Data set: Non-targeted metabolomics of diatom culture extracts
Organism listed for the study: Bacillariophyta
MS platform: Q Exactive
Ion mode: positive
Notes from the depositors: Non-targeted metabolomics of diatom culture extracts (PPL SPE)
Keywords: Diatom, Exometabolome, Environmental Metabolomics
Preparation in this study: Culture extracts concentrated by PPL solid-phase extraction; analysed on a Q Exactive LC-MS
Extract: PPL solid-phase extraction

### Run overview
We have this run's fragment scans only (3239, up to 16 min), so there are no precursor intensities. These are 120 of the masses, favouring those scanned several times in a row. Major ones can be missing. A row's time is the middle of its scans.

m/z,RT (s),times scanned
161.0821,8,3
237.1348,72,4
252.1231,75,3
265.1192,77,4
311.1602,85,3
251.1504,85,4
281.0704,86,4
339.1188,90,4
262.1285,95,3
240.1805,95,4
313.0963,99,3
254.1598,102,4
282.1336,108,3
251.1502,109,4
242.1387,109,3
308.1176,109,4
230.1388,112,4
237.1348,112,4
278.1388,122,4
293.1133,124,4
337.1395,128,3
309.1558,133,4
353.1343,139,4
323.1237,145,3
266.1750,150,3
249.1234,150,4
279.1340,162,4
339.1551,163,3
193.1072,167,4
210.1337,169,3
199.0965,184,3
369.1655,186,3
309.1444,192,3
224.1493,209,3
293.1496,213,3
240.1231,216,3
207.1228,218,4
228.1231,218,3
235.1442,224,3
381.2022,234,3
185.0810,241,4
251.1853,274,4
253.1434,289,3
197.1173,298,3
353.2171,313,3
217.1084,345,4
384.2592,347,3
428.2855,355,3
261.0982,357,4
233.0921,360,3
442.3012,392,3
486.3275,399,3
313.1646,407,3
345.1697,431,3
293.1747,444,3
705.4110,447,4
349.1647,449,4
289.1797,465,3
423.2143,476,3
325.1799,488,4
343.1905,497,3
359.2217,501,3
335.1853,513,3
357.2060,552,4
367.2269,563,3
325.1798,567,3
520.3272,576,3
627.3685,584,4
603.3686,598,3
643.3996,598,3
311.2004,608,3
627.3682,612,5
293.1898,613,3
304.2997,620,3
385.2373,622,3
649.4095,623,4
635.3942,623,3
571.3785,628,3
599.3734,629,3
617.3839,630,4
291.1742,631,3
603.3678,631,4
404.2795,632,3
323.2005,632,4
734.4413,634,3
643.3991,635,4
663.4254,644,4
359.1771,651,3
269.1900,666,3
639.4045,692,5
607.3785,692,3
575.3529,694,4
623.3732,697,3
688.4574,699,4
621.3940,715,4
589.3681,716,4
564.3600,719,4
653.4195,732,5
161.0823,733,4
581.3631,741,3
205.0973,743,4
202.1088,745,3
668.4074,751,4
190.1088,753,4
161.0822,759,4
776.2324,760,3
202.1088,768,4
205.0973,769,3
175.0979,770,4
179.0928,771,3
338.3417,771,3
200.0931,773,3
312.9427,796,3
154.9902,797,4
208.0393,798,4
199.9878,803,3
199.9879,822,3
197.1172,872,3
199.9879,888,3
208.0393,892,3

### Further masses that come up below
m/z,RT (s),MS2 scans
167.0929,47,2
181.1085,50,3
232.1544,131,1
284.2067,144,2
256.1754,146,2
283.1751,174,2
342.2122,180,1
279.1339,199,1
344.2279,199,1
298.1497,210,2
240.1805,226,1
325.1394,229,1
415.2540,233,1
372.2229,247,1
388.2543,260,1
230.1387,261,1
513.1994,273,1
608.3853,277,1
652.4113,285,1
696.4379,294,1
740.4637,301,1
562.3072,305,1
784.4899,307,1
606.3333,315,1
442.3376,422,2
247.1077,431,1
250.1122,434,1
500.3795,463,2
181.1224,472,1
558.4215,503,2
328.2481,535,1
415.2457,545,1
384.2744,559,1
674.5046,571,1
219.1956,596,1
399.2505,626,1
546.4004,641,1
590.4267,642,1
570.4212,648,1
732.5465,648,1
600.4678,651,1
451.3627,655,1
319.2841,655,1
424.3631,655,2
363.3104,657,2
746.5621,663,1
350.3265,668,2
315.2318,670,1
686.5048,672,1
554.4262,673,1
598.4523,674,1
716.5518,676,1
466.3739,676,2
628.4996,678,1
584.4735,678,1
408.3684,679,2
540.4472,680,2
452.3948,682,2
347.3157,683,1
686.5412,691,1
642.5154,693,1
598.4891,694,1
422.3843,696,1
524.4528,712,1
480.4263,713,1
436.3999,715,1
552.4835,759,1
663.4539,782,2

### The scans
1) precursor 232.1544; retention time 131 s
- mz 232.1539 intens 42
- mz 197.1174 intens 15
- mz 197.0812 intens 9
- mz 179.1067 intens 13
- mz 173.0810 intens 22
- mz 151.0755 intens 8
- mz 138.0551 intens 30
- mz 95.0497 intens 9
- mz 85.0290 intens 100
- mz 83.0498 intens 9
[M+H]+ of CAR 4:0, C11H21NO4 (rule-based lipid annotation). The spectrum gives chain length, not branching or attachment site.
Fragment ions: m/z 83.0498 C5H7O+; m/z 85.0290 C4H5O2+; m/z 95.0497 C6H7O+; m/z 151.0755 C9H11O2+; m/z 173.0810 C8H13O4+; m/z 179.1067 C11H15O2+; m/z 197.1174 C11H17O3+; m/z 232.1539 precursor

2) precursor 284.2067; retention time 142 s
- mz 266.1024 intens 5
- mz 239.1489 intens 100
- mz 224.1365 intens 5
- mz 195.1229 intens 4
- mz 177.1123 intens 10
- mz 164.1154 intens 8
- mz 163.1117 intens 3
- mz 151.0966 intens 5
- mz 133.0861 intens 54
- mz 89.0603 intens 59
Tentatively 3,6,9,12,15-Pentaoxaheptadecan-1-ol, CCOCCOCCOCCOCCOCCO (C12H26O6, [M+NH4]+). Likely class: Organooxygen compounds.
Structure candidates for C12H26O6 [M+NH4]+, most likely first: 0.54 3,6,9,12,15-Pentaoxaheptadecan-1-ol, CCOCCOCCOCCOCCOCCO; 0.46 something else
Fragment ions: m/z 89.0603 C4H9O2+; m/z 151.0966 C6H15O4+; m/z 239.1489 C10H23O6+

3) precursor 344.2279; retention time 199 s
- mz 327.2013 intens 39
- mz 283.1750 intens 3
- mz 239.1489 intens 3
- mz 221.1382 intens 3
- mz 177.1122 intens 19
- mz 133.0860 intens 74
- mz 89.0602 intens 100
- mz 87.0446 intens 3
heptaethylene glycol, OCCOCCOCCOCCOCCOCCOCCO; C14H30O8, [M+NH4]+. No standard was run.
Structure candidates for C14H30O8 [M+NH4]+, most likely first: 0.96 heptaethylene glycol, OCCOCCOCCOCCOCCOCCOCCO; 0.04 something else
Fragment ions: m/z 89.0602 C4H9O2+; m/z 177.1122 C8H17O4+; m/z 327.2013 C14H31O8+

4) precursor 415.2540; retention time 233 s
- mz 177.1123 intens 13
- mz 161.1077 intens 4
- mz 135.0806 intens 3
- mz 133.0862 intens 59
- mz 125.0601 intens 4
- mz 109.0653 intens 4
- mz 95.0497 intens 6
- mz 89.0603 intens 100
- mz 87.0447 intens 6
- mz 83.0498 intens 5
[M+H]+ of C18H38O10, probably Nonaethylene glycol, OCCOCCOCCOCCOCCOCCOCCOCCOCCO. Likely class: Organooxygen compounds.
Structure candidates for C18H38O10 [M+H]+, most likely first: 0.88 Nonaethylene glycol, OCCOCCOCCOCCOCCOCCOCCOCCOCCO; 0.12 something else
Fragment ions: m/z 83.0498 C5H7O+; m/z 87.0447 C4H7O2+; m/z 89.0603 C4H9O2+; m/z 95.0497 C6H7O+; m/z 177.1123 C8H17O4+

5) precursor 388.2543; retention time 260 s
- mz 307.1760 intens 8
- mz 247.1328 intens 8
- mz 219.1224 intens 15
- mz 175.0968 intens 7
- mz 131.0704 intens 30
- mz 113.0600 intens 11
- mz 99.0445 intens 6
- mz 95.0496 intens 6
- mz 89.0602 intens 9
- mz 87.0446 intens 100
Tentatively Octaethylene glycol, OCCOCCOCCOCCOCCOCCOCCOCCO (C16H34O9, [M+NH4]+).
Structure candidates for C16H34O9 [M+NH4]+, most likely first: 0.64 Octaethylene glycol, OCCOCCOCCOCCOCCOCCOCCOCCO; 0.36 something else
Fragment ions: m/z 87.0446 C4H7O2+; m/z 89.0602 C4H9O2+; m/z 95.0496 C6H7O+; m/z 99.0445 C5H7O2+; m/z 113.0600 C6H9O2+; m/z 131.0704 C6H11O3+; m/z 175.0968 C8H15O4+; m/z 307.1760 C14H27O7+

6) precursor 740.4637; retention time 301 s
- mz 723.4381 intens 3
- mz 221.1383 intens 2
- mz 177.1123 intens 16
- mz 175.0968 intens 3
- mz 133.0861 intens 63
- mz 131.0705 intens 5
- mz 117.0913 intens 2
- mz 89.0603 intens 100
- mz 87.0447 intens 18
[M+NH4]+ of C32H66O17, probably HO-PEG16-OH, OCCOCCOCCOCCOCCOCCOCCOCCOCCOCCOCCOCCOCCOCCOCCOCCO.
Structure candidates for C32H66O17 [M+NH4]+, most likely first: 0.84 HO-PEG16-OH, OCCOCCOCCOCCOCCOCCOCCOCCOCCOCCOCCOCCOCCOCCOCCOCCO; 0.16 something else
Fragment ions: m/z 87.0447 C4H7O2+; m/z 89.0603 C4H9O2+; m/z 131.0705 C6H11O3+; m/z 177.1123 C8H17O4+

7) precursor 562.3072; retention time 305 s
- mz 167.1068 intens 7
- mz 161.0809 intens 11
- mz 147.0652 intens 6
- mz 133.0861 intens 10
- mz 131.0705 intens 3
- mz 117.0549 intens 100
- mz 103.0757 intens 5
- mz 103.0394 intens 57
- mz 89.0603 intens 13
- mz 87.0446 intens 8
Tentatively COC(=O)COCCOCCOCCOCCOCCOCCOCCOCCOCCOCC(=O)O (C23H44O14, [M+NH4]+).
Structure candidates for C23H44O14 [M+NH4]+, most likely first: 0.62 COC(=O)COCCOCCOCCOCCOCCOCCOCCOCCOCCOCC(=O)O; 0.38 something else
Fragment ions: m/z 87.0446 C4H7O2+; m/z 89.0603 C4H9O2+; m/z 103.0394 C4H7O3+; m/z 103.0757 C5H11O2+; m/z 117.0549 C5H9O3+; m/z 147.0652 C6H11O4+; m/z 161.0809 C7H13O4+; m/z 167.1068 C10H15O2+

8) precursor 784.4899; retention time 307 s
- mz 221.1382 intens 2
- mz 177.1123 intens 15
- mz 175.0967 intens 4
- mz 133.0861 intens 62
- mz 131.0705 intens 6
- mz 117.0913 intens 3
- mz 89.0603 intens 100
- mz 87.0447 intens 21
[M+NH4]+ of C34H70O18, probably HO-PEG17-OH, OCCOCCOCCOCCOCCOCCOCCOCCOCCOCCOCCOCCOCCOCCOCCOCCOCCO. Likely class: Organooxygen compounds.
Structure candidates for C34H70O18 [M+NH4]+, most likely first: 0.87 HO-PEG17-OH, OCCOCCOCCOCCOCCOCCOCCOCCOCCOCCOCCOCCOCCOCCOCCOCCOCCO; 0.13 something else
Fragment ions: m/z 87.0447 C4H7O2+; m/z 89.0603 C4H9O2+; m/z 131.0705 C6H11O3+; m/z 177.1123 C8H17O4+

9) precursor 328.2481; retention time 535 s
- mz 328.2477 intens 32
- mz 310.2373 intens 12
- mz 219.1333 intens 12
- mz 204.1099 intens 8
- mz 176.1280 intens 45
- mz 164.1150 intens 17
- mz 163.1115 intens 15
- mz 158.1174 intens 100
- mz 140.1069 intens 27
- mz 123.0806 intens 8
[M+H]+ of C18H33NO4; probably CC(C)CC1NC(=O)CCCCCCCC(C)OC(=O)CC1O or a near isomer.
Structure candidates for C18H33NO4 [M+H]+, most likely first: 0.30 CC(C)CC1NC(=O)CCCCCCCC(C)OC(=O)CC1O; 0.70 something else
Fragment ions: m/z 140.1069 C8H14NO+; m/z 158.1174 C8H16NO2+; m/z 163.1115 C11H15O+; m/z 176.1280 C8H18NO3+; m/z 310.2373 C18H32NO3+; m/z 328.2477 precursor

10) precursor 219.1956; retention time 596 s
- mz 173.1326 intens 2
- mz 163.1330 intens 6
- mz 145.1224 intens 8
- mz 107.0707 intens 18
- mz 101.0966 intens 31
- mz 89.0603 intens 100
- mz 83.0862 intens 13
[M+H]+ of C12H26O3, probably 1-[2-(2-butoxyethoxy)ethoxy]butane, CCCCOCCOCCOCCCC.
Structure candidates for C12H26O3 [M+H]+, most likely first: 0.71 1-[2-(2-butoxyethoxy)ethoxy]butane, CCCCOCCOCCOCCCC; 0.29 something else
Fragment ions: m/z 83.0862 C6H11+; m/z 101.0966 C6H13O+; m/z 107.0707 C4H11O3+; m/z 145.1224 C8H17O2+; m/z 163.1330 C8H19O3+

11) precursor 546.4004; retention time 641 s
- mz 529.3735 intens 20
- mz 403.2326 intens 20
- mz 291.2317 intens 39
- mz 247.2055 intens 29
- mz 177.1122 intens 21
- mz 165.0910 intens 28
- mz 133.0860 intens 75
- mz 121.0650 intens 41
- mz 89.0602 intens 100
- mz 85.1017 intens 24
Tentatively CCCCCCCCCc1ccc(OCCOCCOCCOCCOCCOCCOCCO)cc1 or a related isomer (C29H52O8, [M+NH4]+).
Structure candidates for C29H52O8 [M+NH4]+, most likely first: 0.22 CCCCCCCCCc1ccc(OCCOCCOCCOCCOCCOCCOCCO)cc1; 0.18 CCCCCCC(C)(C)c1ccc(OCCOCCOCCOCCOCCOCCOCCO)cc1; 0.60 something else
Fragment ions: m/z 85.1017 C6H13+; m/z 121.0650 C8H9O+; m/z 165.0910 C10H13O2+; m/z 247.2055 C17H27O+; m/z 291.2317 C19H31O2+; m/z 403.2326 C20H35O8+; m/z 529.3735 C29H53O8+

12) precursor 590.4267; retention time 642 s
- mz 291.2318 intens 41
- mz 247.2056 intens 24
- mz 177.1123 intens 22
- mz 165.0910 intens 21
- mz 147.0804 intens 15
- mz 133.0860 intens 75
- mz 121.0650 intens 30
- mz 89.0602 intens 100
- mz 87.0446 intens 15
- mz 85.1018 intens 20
Tentatively CCCCCCCCCc1ccc(OCCOCCOCCOCCOCCOCCOCCOCCO)cc1 or a related isomer (C31H56O9, [M+NH4]+).
Structure candidates for C31H56O9 [M+NH4]+, most likely first: 0.30 CCCCCCCCCc1ccc(OCCOCCOCCOCCOCCOCCOCCOCCO)cc1; 0.20 CCCCCCC(C)(C)c1ccc(OCCOCCOCCOCCOCCOCCOCCOCCO)cc1; 0.50 something else
Fragment ions: m/z 85.1018 C6H13+; m/z 87.0446 C4H7O2+; m/z 121.0650 C8H9O+; m/z 147.0804 C10H11O+; m/z 165.0910 C10H13O2+; m/z 247.2056 C17H27O+; m/z 291.2318 C19H31O2+

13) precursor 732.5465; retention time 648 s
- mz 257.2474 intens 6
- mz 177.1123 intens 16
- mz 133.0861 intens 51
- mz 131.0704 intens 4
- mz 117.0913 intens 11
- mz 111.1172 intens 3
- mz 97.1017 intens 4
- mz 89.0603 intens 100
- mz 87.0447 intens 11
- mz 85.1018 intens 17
Tentatively CCCCCCCCCCCCOCCOCCOCCOCCOCCOCCOCCOCCOCCOCCOCCOCCO or a related isomer (C36H74O13, [M+NH4]+).
Fragment ions: m/z 85.1018 C6H13+; m/z 87.0447 C4H7O2+; m/z 89.0603 C4H9O2+; m/z 97.1017 C7H13+; m/z 117.0913 C6H13O2+; m/z 177.1123 C8H17O4+; m/z 257.2474 C16H33O2+

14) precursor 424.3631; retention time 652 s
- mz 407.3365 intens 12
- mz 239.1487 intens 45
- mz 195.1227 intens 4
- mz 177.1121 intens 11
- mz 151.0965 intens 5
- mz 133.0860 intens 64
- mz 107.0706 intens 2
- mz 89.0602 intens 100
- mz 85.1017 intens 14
[M+NH4]+ of C22H46O6; probably Laureth-5, CCCCCCCCCCCCOCCOCCOCCOCCOCCO or a near isomer.
Fragment ions: m/z 85.1017 C6H13+; m/z 151.0965 C6H15O4+; m/z 195.1227 C8H19O5+; m/z 239.1487 C10H23O6+; m/z 407.3365 C22H47O6+

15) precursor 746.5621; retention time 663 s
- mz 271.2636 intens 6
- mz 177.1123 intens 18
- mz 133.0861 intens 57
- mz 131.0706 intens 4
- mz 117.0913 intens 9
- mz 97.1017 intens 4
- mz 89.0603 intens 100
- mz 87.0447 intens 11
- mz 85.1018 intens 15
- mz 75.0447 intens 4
Tentatively CCCCCCCCCCCCCOCCOCCOCCOCCOCCOCCOCCOCCOCCOCCOCCOCCO or a related isomer (C37H76O13, [M+NH4]+).
Structure candidates for C37H76O13 [M+NH4]+, most likely first: 0.37 CCCCCCCCCCCCCOCCOCCOCCOCCOCCOCCOCCOCCOCCOCCOCCOCCO; 0.04 CC(C)CCCCCCCCCCOCCOCCOCCOCCOCCOCCOCCOCCOCCOCCOCCOCCO; 0.59 something else
Fragment ions: m/z 85.1018 C6H13+; m/z 87.0447 C4H7O2+; m/z 89.0603 C4H9O2+; m/z 97.1017 C7H13+; m/z 117.0913 C6H13O2+; m/z 131.0706 C6H11O3+; m/z 177.1123 C8H17O4+; m/z 271.2636 C17H35O2+

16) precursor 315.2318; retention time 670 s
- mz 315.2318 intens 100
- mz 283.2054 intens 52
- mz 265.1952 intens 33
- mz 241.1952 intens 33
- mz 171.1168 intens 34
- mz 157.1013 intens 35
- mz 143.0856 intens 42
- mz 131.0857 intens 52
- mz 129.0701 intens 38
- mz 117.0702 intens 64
A weak lead: FA 20:5;O methyl ester, C21H32O3, [M+H-H2O]+.
Fragment ions: m/z 117.0702 C9H9+; m/z 129.0701 C10H9+; m/z 131.0857 C10H11+; m/z 143.0856 C11H11+; m/z 157.1013 C12H13+; m/z 171.1168 C13H15+; m/z 241.1952 C18H25+; m/z 265.1952 C20H25+; m/z 283.2054 C20H27O+; m/z 315.2318 precursor

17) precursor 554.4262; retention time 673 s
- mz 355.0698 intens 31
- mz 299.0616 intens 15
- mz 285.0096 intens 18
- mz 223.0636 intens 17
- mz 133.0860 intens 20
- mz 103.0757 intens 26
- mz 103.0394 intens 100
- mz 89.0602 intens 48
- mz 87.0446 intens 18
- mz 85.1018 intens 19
Tentatively CCCCCCCCCCCCCCOCCOCCOCCOCCOCCOCCOCC(=O)O or a related isomer (C28H56O9, [M+NH4]+).
Fragment ions: m/z 85.1018 C6H13+; m/z 87.0446 C4H7O2+; m/z 89.0602 C4H9O2+; m/z 103.0394 C4H7O3+; m/z 103.0757 C5H11O2+

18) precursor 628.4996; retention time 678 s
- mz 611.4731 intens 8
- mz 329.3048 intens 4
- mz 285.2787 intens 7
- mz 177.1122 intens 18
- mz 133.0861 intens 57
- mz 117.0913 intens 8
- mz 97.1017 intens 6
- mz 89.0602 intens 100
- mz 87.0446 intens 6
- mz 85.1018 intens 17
Tentatively CCCCCCCCCCCCCCOCCOCCOCCOCCOCCOCCOCCOCCOCCO or a related isomer (C32H66O10, [M+NH4]+).
Fragment ions: m/z 85.1018 C6H13+; m/z 87.0446 C4H7O2+; m/z 89.0602 C4H9O2+; m/z 97.1017 C7H13+; m/z 117.0913 C6H13O2+; m/z 177.1122 C8H17O4+; m/z 285.2787 C18H37O2+; m/z 329.3048 C20H41O3+; m/z 611.4731 C32H67O10+

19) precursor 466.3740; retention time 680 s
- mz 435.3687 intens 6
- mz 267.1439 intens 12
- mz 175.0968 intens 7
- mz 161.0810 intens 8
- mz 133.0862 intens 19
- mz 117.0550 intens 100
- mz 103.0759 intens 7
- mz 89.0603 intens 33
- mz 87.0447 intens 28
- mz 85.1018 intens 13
Tentatively CCCCCCCCCCCCCOCCOCCOCCOCCOCC(=O)OC or a related isomer (C24H48O7, [M+NH4]+). Likely class: Carboxylic acids and derivatives.
Fragment ions: m/z 85.1018 C6H13+; m/z 87.0447 C4H7O2+; m/z 103.0759 C5H11O2+; m/z 117.0550 C5H9O3+; m/z 161.0810 C7H13O4+; m/z 175.0968 C8H15O4+; m/z 267.1439 C11H23O7+

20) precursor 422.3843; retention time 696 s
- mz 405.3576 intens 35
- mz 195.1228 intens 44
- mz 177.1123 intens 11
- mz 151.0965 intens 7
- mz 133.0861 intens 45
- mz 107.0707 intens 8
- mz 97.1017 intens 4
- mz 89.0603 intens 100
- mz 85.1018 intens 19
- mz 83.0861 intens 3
Tentatively 2-[2-[2-(2-pentadecoxyethoxy)ethoxy]ethoxy]ethanol, CCCCCCCCCCCCCCCOCCOCCOCCOCCO or a related isomer (C23H48O5, [M+NH4]+).
Fragment ions: m/z 85.1018 C6H13+; m/z 107.0707 C4H11O3+; m/z 151.0965 C6H15O4+; m/z 195.1228 C8H19O5+; m/z 405.3576 C23H49O5+

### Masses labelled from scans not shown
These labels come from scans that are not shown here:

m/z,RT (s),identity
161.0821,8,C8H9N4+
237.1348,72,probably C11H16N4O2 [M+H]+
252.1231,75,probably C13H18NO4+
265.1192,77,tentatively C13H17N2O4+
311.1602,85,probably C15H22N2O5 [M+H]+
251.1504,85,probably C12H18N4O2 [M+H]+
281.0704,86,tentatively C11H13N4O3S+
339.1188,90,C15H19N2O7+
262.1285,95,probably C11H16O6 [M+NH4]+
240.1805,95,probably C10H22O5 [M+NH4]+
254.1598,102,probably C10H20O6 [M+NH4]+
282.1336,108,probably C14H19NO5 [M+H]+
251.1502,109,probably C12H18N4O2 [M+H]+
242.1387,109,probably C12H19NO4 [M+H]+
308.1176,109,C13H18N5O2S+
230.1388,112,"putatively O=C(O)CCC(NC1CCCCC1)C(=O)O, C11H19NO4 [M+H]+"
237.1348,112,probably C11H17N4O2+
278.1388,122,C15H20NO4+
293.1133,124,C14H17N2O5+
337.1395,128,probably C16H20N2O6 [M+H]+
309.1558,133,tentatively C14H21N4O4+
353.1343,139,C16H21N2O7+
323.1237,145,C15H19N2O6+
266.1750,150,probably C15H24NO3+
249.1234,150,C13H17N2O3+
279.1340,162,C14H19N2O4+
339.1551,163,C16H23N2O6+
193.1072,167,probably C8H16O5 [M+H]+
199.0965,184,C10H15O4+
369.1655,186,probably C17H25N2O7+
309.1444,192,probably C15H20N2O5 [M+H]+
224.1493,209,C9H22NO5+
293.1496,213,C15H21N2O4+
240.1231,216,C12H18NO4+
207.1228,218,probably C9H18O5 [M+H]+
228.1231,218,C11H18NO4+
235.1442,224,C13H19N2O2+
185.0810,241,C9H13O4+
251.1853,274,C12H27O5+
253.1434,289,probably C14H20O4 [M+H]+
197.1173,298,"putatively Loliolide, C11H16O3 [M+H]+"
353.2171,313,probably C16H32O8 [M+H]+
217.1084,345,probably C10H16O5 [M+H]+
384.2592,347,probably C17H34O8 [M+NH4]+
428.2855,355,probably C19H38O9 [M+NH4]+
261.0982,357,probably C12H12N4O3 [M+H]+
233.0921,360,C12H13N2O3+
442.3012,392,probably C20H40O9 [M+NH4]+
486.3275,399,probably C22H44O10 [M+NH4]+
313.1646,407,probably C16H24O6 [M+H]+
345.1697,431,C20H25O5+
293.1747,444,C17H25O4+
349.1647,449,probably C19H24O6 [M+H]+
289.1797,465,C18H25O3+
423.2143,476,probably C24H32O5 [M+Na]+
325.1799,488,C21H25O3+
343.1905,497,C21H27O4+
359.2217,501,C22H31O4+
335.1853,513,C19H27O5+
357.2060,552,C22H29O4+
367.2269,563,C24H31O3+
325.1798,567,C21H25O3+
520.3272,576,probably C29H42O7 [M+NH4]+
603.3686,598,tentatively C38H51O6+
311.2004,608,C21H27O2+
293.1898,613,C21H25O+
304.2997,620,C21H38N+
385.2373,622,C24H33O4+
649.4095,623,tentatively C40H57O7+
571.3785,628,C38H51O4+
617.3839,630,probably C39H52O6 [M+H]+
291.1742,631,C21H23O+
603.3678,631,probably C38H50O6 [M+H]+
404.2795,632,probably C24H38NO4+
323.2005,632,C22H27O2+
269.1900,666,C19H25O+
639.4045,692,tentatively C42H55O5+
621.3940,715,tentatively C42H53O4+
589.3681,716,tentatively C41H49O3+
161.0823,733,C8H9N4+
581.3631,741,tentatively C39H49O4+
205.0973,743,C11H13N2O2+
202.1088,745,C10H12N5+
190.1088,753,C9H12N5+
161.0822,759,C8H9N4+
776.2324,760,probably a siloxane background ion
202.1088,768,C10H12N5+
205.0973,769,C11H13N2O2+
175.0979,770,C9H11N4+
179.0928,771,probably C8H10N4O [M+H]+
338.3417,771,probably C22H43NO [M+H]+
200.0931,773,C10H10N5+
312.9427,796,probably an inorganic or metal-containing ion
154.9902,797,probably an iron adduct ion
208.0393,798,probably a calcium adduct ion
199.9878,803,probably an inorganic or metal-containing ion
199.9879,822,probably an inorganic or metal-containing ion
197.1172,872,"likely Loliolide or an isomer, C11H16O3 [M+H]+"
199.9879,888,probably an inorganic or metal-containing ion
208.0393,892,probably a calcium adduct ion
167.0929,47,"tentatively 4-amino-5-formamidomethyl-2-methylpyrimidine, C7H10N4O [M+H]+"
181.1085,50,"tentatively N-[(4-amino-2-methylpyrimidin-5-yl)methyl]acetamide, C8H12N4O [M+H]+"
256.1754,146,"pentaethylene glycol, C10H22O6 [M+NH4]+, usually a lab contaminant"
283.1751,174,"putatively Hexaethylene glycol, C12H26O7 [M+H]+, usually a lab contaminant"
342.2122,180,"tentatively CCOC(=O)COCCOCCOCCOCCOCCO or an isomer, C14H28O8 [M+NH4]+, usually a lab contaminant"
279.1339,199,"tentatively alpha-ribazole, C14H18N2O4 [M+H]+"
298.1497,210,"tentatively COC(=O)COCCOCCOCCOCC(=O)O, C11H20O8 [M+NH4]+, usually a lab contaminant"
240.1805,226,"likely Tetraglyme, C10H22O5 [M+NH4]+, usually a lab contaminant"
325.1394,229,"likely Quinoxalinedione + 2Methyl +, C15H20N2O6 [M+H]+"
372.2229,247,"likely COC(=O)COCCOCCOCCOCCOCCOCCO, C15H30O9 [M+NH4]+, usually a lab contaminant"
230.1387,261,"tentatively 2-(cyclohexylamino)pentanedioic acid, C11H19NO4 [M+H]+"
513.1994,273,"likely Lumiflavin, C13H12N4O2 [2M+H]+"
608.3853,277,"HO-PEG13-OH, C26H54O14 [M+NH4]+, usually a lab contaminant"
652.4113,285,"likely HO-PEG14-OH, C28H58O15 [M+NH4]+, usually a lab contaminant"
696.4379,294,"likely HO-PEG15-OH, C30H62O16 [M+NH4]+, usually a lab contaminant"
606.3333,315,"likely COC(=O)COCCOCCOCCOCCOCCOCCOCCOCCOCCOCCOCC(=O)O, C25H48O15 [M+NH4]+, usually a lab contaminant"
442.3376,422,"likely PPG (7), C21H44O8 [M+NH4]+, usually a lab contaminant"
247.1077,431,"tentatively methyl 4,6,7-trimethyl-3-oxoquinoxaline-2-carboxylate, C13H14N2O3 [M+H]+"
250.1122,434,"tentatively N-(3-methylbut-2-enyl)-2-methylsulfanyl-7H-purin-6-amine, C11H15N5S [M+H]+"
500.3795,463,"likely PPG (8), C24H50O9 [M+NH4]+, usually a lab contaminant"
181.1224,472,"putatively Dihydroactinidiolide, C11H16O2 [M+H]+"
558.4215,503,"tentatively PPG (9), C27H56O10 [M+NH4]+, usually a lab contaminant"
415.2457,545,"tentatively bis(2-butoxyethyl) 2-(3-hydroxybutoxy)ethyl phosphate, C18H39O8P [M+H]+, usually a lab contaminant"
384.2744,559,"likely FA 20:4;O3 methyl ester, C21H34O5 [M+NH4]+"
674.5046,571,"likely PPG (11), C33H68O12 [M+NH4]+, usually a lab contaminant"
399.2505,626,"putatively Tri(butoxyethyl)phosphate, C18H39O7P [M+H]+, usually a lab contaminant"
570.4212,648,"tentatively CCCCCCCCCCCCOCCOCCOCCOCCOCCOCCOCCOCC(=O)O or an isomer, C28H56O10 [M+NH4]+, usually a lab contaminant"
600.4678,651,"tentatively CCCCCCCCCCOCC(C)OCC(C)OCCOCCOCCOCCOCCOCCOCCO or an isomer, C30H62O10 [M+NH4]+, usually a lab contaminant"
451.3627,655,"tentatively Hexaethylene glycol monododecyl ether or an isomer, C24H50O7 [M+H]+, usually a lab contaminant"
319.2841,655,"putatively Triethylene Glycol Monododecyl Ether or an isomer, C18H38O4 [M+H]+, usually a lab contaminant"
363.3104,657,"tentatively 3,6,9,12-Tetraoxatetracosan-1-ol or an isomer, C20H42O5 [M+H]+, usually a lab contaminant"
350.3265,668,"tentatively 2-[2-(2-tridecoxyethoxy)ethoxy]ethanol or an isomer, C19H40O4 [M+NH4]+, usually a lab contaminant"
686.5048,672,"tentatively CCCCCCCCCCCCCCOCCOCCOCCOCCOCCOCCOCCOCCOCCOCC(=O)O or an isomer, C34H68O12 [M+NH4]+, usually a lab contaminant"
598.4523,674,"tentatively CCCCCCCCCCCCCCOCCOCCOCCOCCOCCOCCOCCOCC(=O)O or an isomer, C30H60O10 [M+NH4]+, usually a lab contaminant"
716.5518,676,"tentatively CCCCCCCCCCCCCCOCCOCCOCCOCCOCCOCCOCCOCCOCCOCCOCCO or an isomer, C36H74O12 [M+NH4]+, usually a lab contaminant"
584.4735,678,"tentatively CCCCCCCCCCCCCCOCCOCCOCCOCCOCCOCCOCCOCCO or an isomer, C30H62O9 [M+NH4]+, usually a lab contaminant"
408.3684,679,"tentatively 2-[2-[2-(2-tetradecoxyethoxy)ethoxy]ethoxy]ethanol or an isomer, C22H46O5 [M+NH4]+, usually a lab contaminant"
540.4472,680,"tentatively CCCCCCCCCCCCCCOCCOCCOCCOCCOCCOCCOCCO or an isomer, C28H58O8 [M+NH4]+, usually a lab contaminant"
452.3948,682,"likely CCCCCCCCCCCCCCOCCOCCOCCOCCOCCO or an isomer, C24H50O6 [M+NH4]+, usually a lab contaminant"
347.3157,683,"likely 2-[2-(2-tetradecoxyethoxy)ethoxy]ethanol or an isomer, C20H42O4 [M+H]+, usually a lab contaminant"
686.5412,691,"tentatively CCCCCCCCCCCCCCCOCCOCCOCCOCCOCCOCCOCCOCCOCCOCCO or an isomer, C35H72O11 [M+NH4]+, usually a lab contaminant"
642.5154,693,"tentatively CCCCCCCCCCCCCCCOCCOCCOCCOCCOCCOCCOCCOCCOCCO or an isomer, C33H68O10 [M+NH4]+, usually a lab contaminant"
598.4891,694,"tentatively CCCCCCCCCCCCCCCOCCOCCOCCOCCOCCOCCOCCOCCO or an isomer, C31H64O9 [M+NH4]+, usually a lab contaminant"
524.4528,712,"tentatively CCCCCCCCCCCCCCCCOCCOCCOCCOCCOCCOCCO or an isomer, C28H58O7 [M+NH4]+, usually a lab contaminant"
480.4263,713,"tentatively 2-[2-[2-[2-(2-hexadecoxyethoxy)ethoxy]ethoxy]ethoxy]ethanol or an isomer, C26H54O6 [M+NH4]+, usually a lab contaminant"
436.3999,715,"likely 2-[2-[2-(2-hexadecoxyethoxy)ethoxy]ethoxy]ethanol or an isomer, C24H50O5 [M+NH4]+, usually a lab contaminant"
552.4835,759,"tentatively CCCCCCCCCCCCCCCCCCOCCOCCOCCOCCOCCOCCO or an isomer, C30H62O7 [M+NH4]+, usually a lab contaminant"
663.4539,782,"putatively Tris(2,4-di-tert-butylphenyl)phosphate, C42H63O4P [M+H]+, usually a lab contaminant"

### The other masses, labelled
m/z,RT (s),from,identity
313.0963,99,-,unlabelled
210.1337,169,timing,probably [M+NH4]+ of the molecule that gives 193.1072 (C8H16O5)
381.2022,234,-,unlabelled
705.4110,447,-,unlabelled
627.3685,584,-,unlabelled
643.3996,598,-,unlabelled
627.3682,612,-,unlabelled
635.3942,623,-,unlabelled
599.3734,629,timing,probably [M+H-H2O]+ of the molecule that gives 617.3839 (C39H52O6)
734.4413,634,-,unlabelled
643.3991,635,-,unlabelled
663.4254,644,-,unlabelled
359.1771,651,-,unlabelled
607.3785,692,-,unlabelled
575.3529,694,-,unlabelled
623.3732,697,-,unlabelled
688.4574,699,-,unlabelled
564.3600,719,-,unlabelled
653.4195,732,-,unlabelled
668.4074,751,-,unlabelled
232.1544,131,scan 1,"CAR 4:0, C11H21NO4 [M+H]+"
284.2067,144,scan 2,"tentatively 3,6,9,12,15-Pentaoxaheptadecan-1-ol, C12H26O6 [M+NH4]+, usually a lab contaminant"
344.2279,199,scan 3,"heptaethylene glycol, C14H30O8 [M+NH4]+, usually a lab contaminant"
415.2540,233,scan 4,"likely Nonaethylene glycol, C18H38O10 [M+H]+, usually a lab contaminant"
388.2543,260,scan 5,"tentatively Octaethylene glycol, C16H34O9 [M+NH4]+, usually a lab contaminant"
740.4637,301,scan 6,"likely HO-PEG16-OH, C32H66O17 [M+NH4]+, usually a lab contaminant"
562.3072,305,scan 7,"tentatively COC(=O)COCCOCCOCCOCCOCCOCCOCCOCCOCCOCC(=O)O, C23H44O14 [M+NH4]+, usually a lab contaminant"
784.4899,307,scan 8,"likely HO-PEG17-OH, C34H70O18 [M+NH4]+, usually a lab contaminant"
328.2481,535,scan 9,"likely CC(C)CC1NC(=O)CCCCCCCC(C)OC(=O)CC1O or an isomer, C18H33NO4 [M+H]+"
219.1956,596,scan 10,"likely 1-[2-(2-butoxyethoxy)ethoxy]butane, C12H26O3 [M+H]+, usually a lab contaminant"
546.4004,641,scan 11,"tentatively CCCCCCCCCc1ccc(OCCOCCOCCOCCOCCOCCOCCO)cc1 or an isomer, C29H52O8 [M+NH4]+, usually a lab contaminant"
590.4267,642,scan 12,"tentatively CCCCCCCCCc1ccc(OCCOCCOCCOCCOCCOCCOCCOCCO)cc1 or an isomer, C31H56O9 [M+NH4]+, usually a lab contaminant"
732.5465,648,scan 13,"tentatively CCCCCCCCCCCCOCCOCCOCCOCCOCCOCCOCCOCCOCCOCCOCCOCCO or an isomer, C36H74O13 [M+NH4]+, usually a lab contaminant"
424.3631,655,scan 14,"likely Laureth-5 or an isomer, C22H46O6 [M+NH4]+, usually a lab contaminant"
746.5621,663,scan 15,"tentatively CCCCCCCCCCCCCOCCOCCOCCOCCOCCOCCOCCOCCOCCOCCOCCOCCO or an isomer, C37H76O13 [M+NH4]+, usually a lab contaminant"
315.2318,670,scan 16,"tentatively FA 20:5;O methyl ester, C21H32O3 [M+H-H2O]+"
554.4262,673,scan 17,"tentatively CCCCCCCCCCCCCCOCCOCCOCCOCCOCCOCCOCC(=O)O or an isomer, C28H56O9 [M+NH4]+, usually a lab contaminant"
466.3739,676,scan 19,"tentatively CCCCCCCCCCCCCOCCOCCOCCOCCOCC(=O)OC or an isomer, C24H48O7 [M+NH4]+, usually a lab contaminant"
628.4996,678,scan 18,"tentatively CCCCCCCCCCCCCCOCCOCCOCCOCCOCCOCCOCCOCCOCCO or an isomer, C32H66O10 [M+NH4]+, usually a lab contaminant"
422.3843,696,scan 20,"tentatively 2-[2-[2-(2-pentadecoxyethoxy)ethoxy]ethoxy]ethanol or an isomer, C23H48O5 [M+NH4]+, usually a lab contaminant"

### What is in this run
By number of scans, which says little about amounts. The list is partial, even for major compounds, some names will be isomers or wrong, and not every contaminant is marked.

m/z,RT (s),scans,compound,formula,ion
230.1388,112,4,putatively O=C(O)CCC(NC1CCCCC1)C(=O)O,C11H19NO4,[M+H]+
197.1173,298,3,putatively Loliolide,C11H16O3,[M+H]+
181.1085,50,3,tentatively N-[(4-amino-2-methylpyrimidin-5-yl)methyl]acetamide,C8H12N4O,[M+H]+
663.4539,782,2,"putatively Tris(2,4-di-tert-butylphenyl)phosphate, usually a lab contaminant",C42H63O4P,[M+H]+
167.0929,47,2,tentatively 4-amino-5-formamidomethyl-2-methylpyrimidine,C7H10N4O,[M+H]+
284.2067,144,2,"tentatively 3,6,9,12,15-Pentaoxaheptadecan-1-ol, usually a lab contaminant",C12H26O6,[M+NH4]+
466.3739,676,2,"tentatively CCCCCCCCCCCCCOCCOCCOCCOCCOCC(=O)OC or an isomer, usually a lab contaminant",C24H48O7,[M+NH4]+
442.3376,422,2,"likely PPG (7), usually a lab contaminant",C21H44O8,[M+NH4]+
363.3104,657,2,"tentatively 3,6,9,12-Tetraoxatetracosan-1-ol or an isomer, usually a lab contaminant",C20H42O5,[M+H]+
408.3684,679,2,"tentatively 2-[2-[2-(2-tetradecoxyethoxy)ethoxy]ethoxy]ethanol or an isomer, usually a lab contaminant",C22H46O5,[M+NH4]+
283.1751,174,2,"putatively Hexaethylene glycol, usually a lab contaminant",C12H26O7,[M+H]+
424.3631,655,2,"likely Laureth-5 or an isomer, usually a lab contaminant",C22H46O6,[M+NH4]+
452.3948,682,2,"likely CCCCCCCCCCCCCCOCCOCCOCCOCCOCCO or an isomer, usually a lab contaminant",C24H50O6,[M+NH4]+
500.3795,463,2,"likely PPG (8), usually a lab contaminant",C24H50O9,[M+NH4]+
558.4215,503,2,"tentatively PPG (9), usually a lab contaminant",C27H56O10,[M+NH4]+
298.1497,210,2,"tentatively COC(=O)COCCOCCOCCOCC(=O)O, usually a lab contaminant",C11H20O8,[M+NH4]+
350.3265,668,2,"tentatively 2-[2-(2-tridecoxyethoxy)ethoxy]ethanol or an isomer, usually a lab contaminant",C19H40O4,[M+NH4]+
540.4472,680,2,"tentatively CCCCCCCCCCCCCCOCCOCCOCCOCCOCCOCCOCCO or an isomer, usually a lab contaminant",C28H58O8,[M+NH4]+
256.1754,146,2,"pentaethylene glycol, usually a lab contaminant",C10H22O6,[M+NH4]+
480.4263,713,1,"tentatively 2-[2-[2-[2-(2-hexadecoxyethoxy)ethoxy]ethoxy]ethoxy]ethanol or an isomer, usually a lab contaminant",C26H54O6,[M+NH4]+
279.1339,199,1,tentatively alpha-ribazole,C14H18N2O4,[M+H]+
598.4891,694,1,"tentatively CCCCCCCCCCCCCCCOCCOCCOCCOCCOCCOCCOCCOCCO or an isomer, usually a lab contaminant",C31H64O9,[M+NH4]+
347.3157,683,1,"likely 2-[2-(2-tetradecoxyethoxy)ethoxy]ethanol or an isomer, usually a lab contaminant",C20H42O4,[M+H]+
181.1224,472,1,putatively Dihydroactinidiolide,C11H16O2,[M+H]+
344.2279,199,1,"heptaethylene glycol, usually a lab contaminant",C14H30O8,[M+NH4]+
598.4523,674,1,"tentatively CCCCCCCCCCCCCCOCCOCCOCCOCCOCCOCCOCCOCC(=O)O or an isomer, usually a lab contaminant",C30H60O10,[M+NH4]+
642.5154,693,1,"tentatively CCCCCCCCCCCCCCCOCCOCCOCCOCCOCCOCCOCCOCCOCCO or an isomer, usually a lab contaminant",C33H68O10,[M+NH4]+
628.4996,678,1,"tentatively CCCCCCCCCCCCCCOCCOCCOCCOCCOCCOCCOCCOCCOCCO or an isomer, usually a lab contaminant",C32H66O10,[M+NH4]+
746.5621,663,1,"tentatively CCCCCCCCCCCCCOCCOCCOCCOCCOCCOCCOCCOCCOCCOCCOCCOCCO or an isomer, usually a lab contaminant",C37H76O13,[M+NH4]+
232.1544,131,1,CAR 4:0,C11H21NO4,[M+H]+
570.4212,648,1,"tentatively CCCCCCCCCCCCOCCOCCOCCOCCOCCOCCOCCOCC(=O)O or an isomer, usually a lab contaminant",C28H56O10,[M+NH4]+
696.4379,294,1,"likely HO-PEG15-OH, usually a lab contaminant",C30H62O16,[M+NH4]+
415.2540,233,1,"likely Nonaethylene glycol, usually a lab contaminant",C18H38O10,[M+H]+
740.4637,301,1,"likely HO-PEG16-OH, usually a lab contaminant",C32H66O17,[M+NH4]+
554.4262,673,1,"tentatively CCCCCCCCCCCCCCOCCOCCOCCOCCOCCOCCOCC(=O)O or an isomer, usually a lab contaminant",C28H56O9,[M+NH4]+
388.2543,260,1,"tentatively Octaethylene glycol, usually a lab contaminant",C16H34O9,[M+NH4]+
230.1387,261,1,tentatively 2-(cyclohexylamino)pentanedioic acid,C11H19NO4,[M+H]+
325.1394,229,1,likely Quinoxalinedione + 2Methyl +,C15H20N2O6,[M+H]+
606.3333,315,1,"likely COC(=O)COCCOCCOCCOCCOCCOCCOCCOCCOCCOCCOCC(=O)O, usually a lab contaminant",C25H48O15,[M+NH4]+
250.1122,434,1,tentatively N-(3-methylbut-2-enyl)-2-methylsulfanyl-7H-purin-6-amine,C11H15N5S,[M+H]+
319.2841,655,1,"putatively Triethylene Glycol Monododecyl Ether or an isomer, usually a lab contaminant",C18H38O4,[M+H]+
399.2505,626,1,"putatively Tri(butoxyethyl)phosphate, usually a lab contaminant",C18H39O7P,[M+H]+
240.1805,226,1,"likely Tetraglyme, usually a lab contaminant",C10H22O5,[M+NH4]+
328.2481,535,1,likely CC(C)CC1NC(=O)CCCCCCCC(C)OC(=O)CC1O or an isomer,C18H33NO4,[M+H]+
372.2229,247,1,"likely COC(=O)COCCOCCOCCOCCOCCOCCO, usually a lab contaminant",C15H30O9,[M+NH4]+
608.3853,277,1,"HO-PEG13-OH, usually a lab contaminant",C26H54O14,[M+NH4]+
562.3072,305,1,"tentatively COC(=O)COCCOCCOCCOCCOCCOCCOCCOCCOCCOCC(=O)O, usually a lab contaminant",C23H44O14,[M+NH4]+
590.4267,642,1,"tentatively CCCCCCCCCc1ccc(OCCOCCOCCOCCOCCOCCOCCOCCO)cc1 or an isomer, usually a lab contaminant",C31H56O9,[M+NH4]+
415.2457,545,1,"tentatively bis(2-butoxyethyl) 2-(3-hydroxybutoxy)ethyl phosphate, usually a lab contaminant",C18H39O8P,[M+H]+
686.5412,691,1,"tentatively CCCCCCCCCCCCCCCOCCOCCOCCOCCOCCOCCOCCOCCOCCOCCO or an isomer, usually a lab contaminant",C35H72O11,[M+NH4]+
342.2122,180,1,"tentatively CCOC(=O)COCCOCCOCCOCCOCCO or an isomer, usually a lab contaminant",C14H28O8,[M+NH4]+
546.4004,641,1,"tentatively CCCCCCCCCc1ccc(OCCOCCOCCOCCOCCOCCOCCO)cc1 or an isomer, usually a lab contaminant",C29H52O8,[M+NH4]+
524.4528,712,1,"tentatively CCCCCCCCCCCCCCCCOCCOCCOCCOCCOCCOCCO or an isomer, usually a lab contaminant",C28H58O7,[M+NH4]+
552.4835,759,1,"tentatively CCCCCCCCCCCCCCCCCCOCCOCCOCCOCCOCCOCCO or an isomer, usually a lab contaminant",C30H62O7,[M+NH4]+
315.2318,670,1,tentatively FA 20:5;O methyl ester,C21H32O3,[M+H-H2O]+
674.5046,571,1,"likely PPG (11), usually a lab contaminant",C33H68O12,[M+NH4]+
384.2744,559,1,likely FA 20:4;O3 methyl ester,C21H34O5,[M+NH4]+
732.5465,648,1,"tentatively CCCCCCCCCCCCOCCOCCOCCOCCOCCOCCOCCOCCOCCOCCOCCOCCO or an isomer, usually a lab contaminant",C36H74O13,[M+NH4]+
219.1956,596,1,"likely 1-[2-(2-butoxyethoxy)ethoxy]butane, usually a lab contaminant",C12H26O3,[M+H]+
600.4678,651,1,"tentatively CCCCCCCCCCOCC(C)OCC(C)OCCOCCOCCOCCOCCOCCOCCO or an isomer, usually a lab contaminant",C30H62O10,[M+NH4]+
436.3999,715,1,"likely 2-[2-[2-(2-hexadecoxyethoxy)ethoxy]ethoxy]ethanol or an isomer, usually a lab contaminant",C24H50O5,[M+NH4]+
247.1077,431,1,"tentatively methyl 4,6,7-trimethyl-3-oxoquinoxaline-2-carboxylate",C13H14N2O3,[M+H]+
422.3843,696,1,"tentatively 2-[2-[2-(2-pentadecoxyethoxy)ethoxy]ethoxy]ethanol or an isomer, usually a lab contaminant",C23H48O5,[M+NH4]+
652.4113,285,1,"likely HO-PEG14-OH, usually a lab contaminant",C28H58O15,[M+NH4]+
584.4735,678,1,"tentatively CCCCCCCCCCCCCCOCCOCCOCCOCCOCCOCCOCCOCCO or an isomer, usually a lab contaminant",C30H62O9,[M+NH4]+
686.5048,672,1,"tentatively CCCCCCCCCCCCCCOCCOCCOCCOCCOCCOCCOCCOCCOCCOCC(=O)O or an isomer, usually a lab contaminant",C34H68O12,[M+NH4]+
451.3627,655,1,"tentatively Hexaethylene glycol monododecyl ether or an isomer, usually a lab contaminant",C24H50O7,[M+H]+
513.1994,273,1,likely Lumiflavin,C13H12N4O2,[2M+H]+
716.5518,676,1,"tentatively CCCCCCCCCCCCCCOCCOCCOCCOCCOCCOCCOCCOCCOCCOCCOCCO or an isomer, usually a lab contaminant",C36H74O12,[M+NH4]+
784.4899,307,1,"likely HO-PEG17-OH, usually a lab contaminant",C34H70O18,[M+NH4]+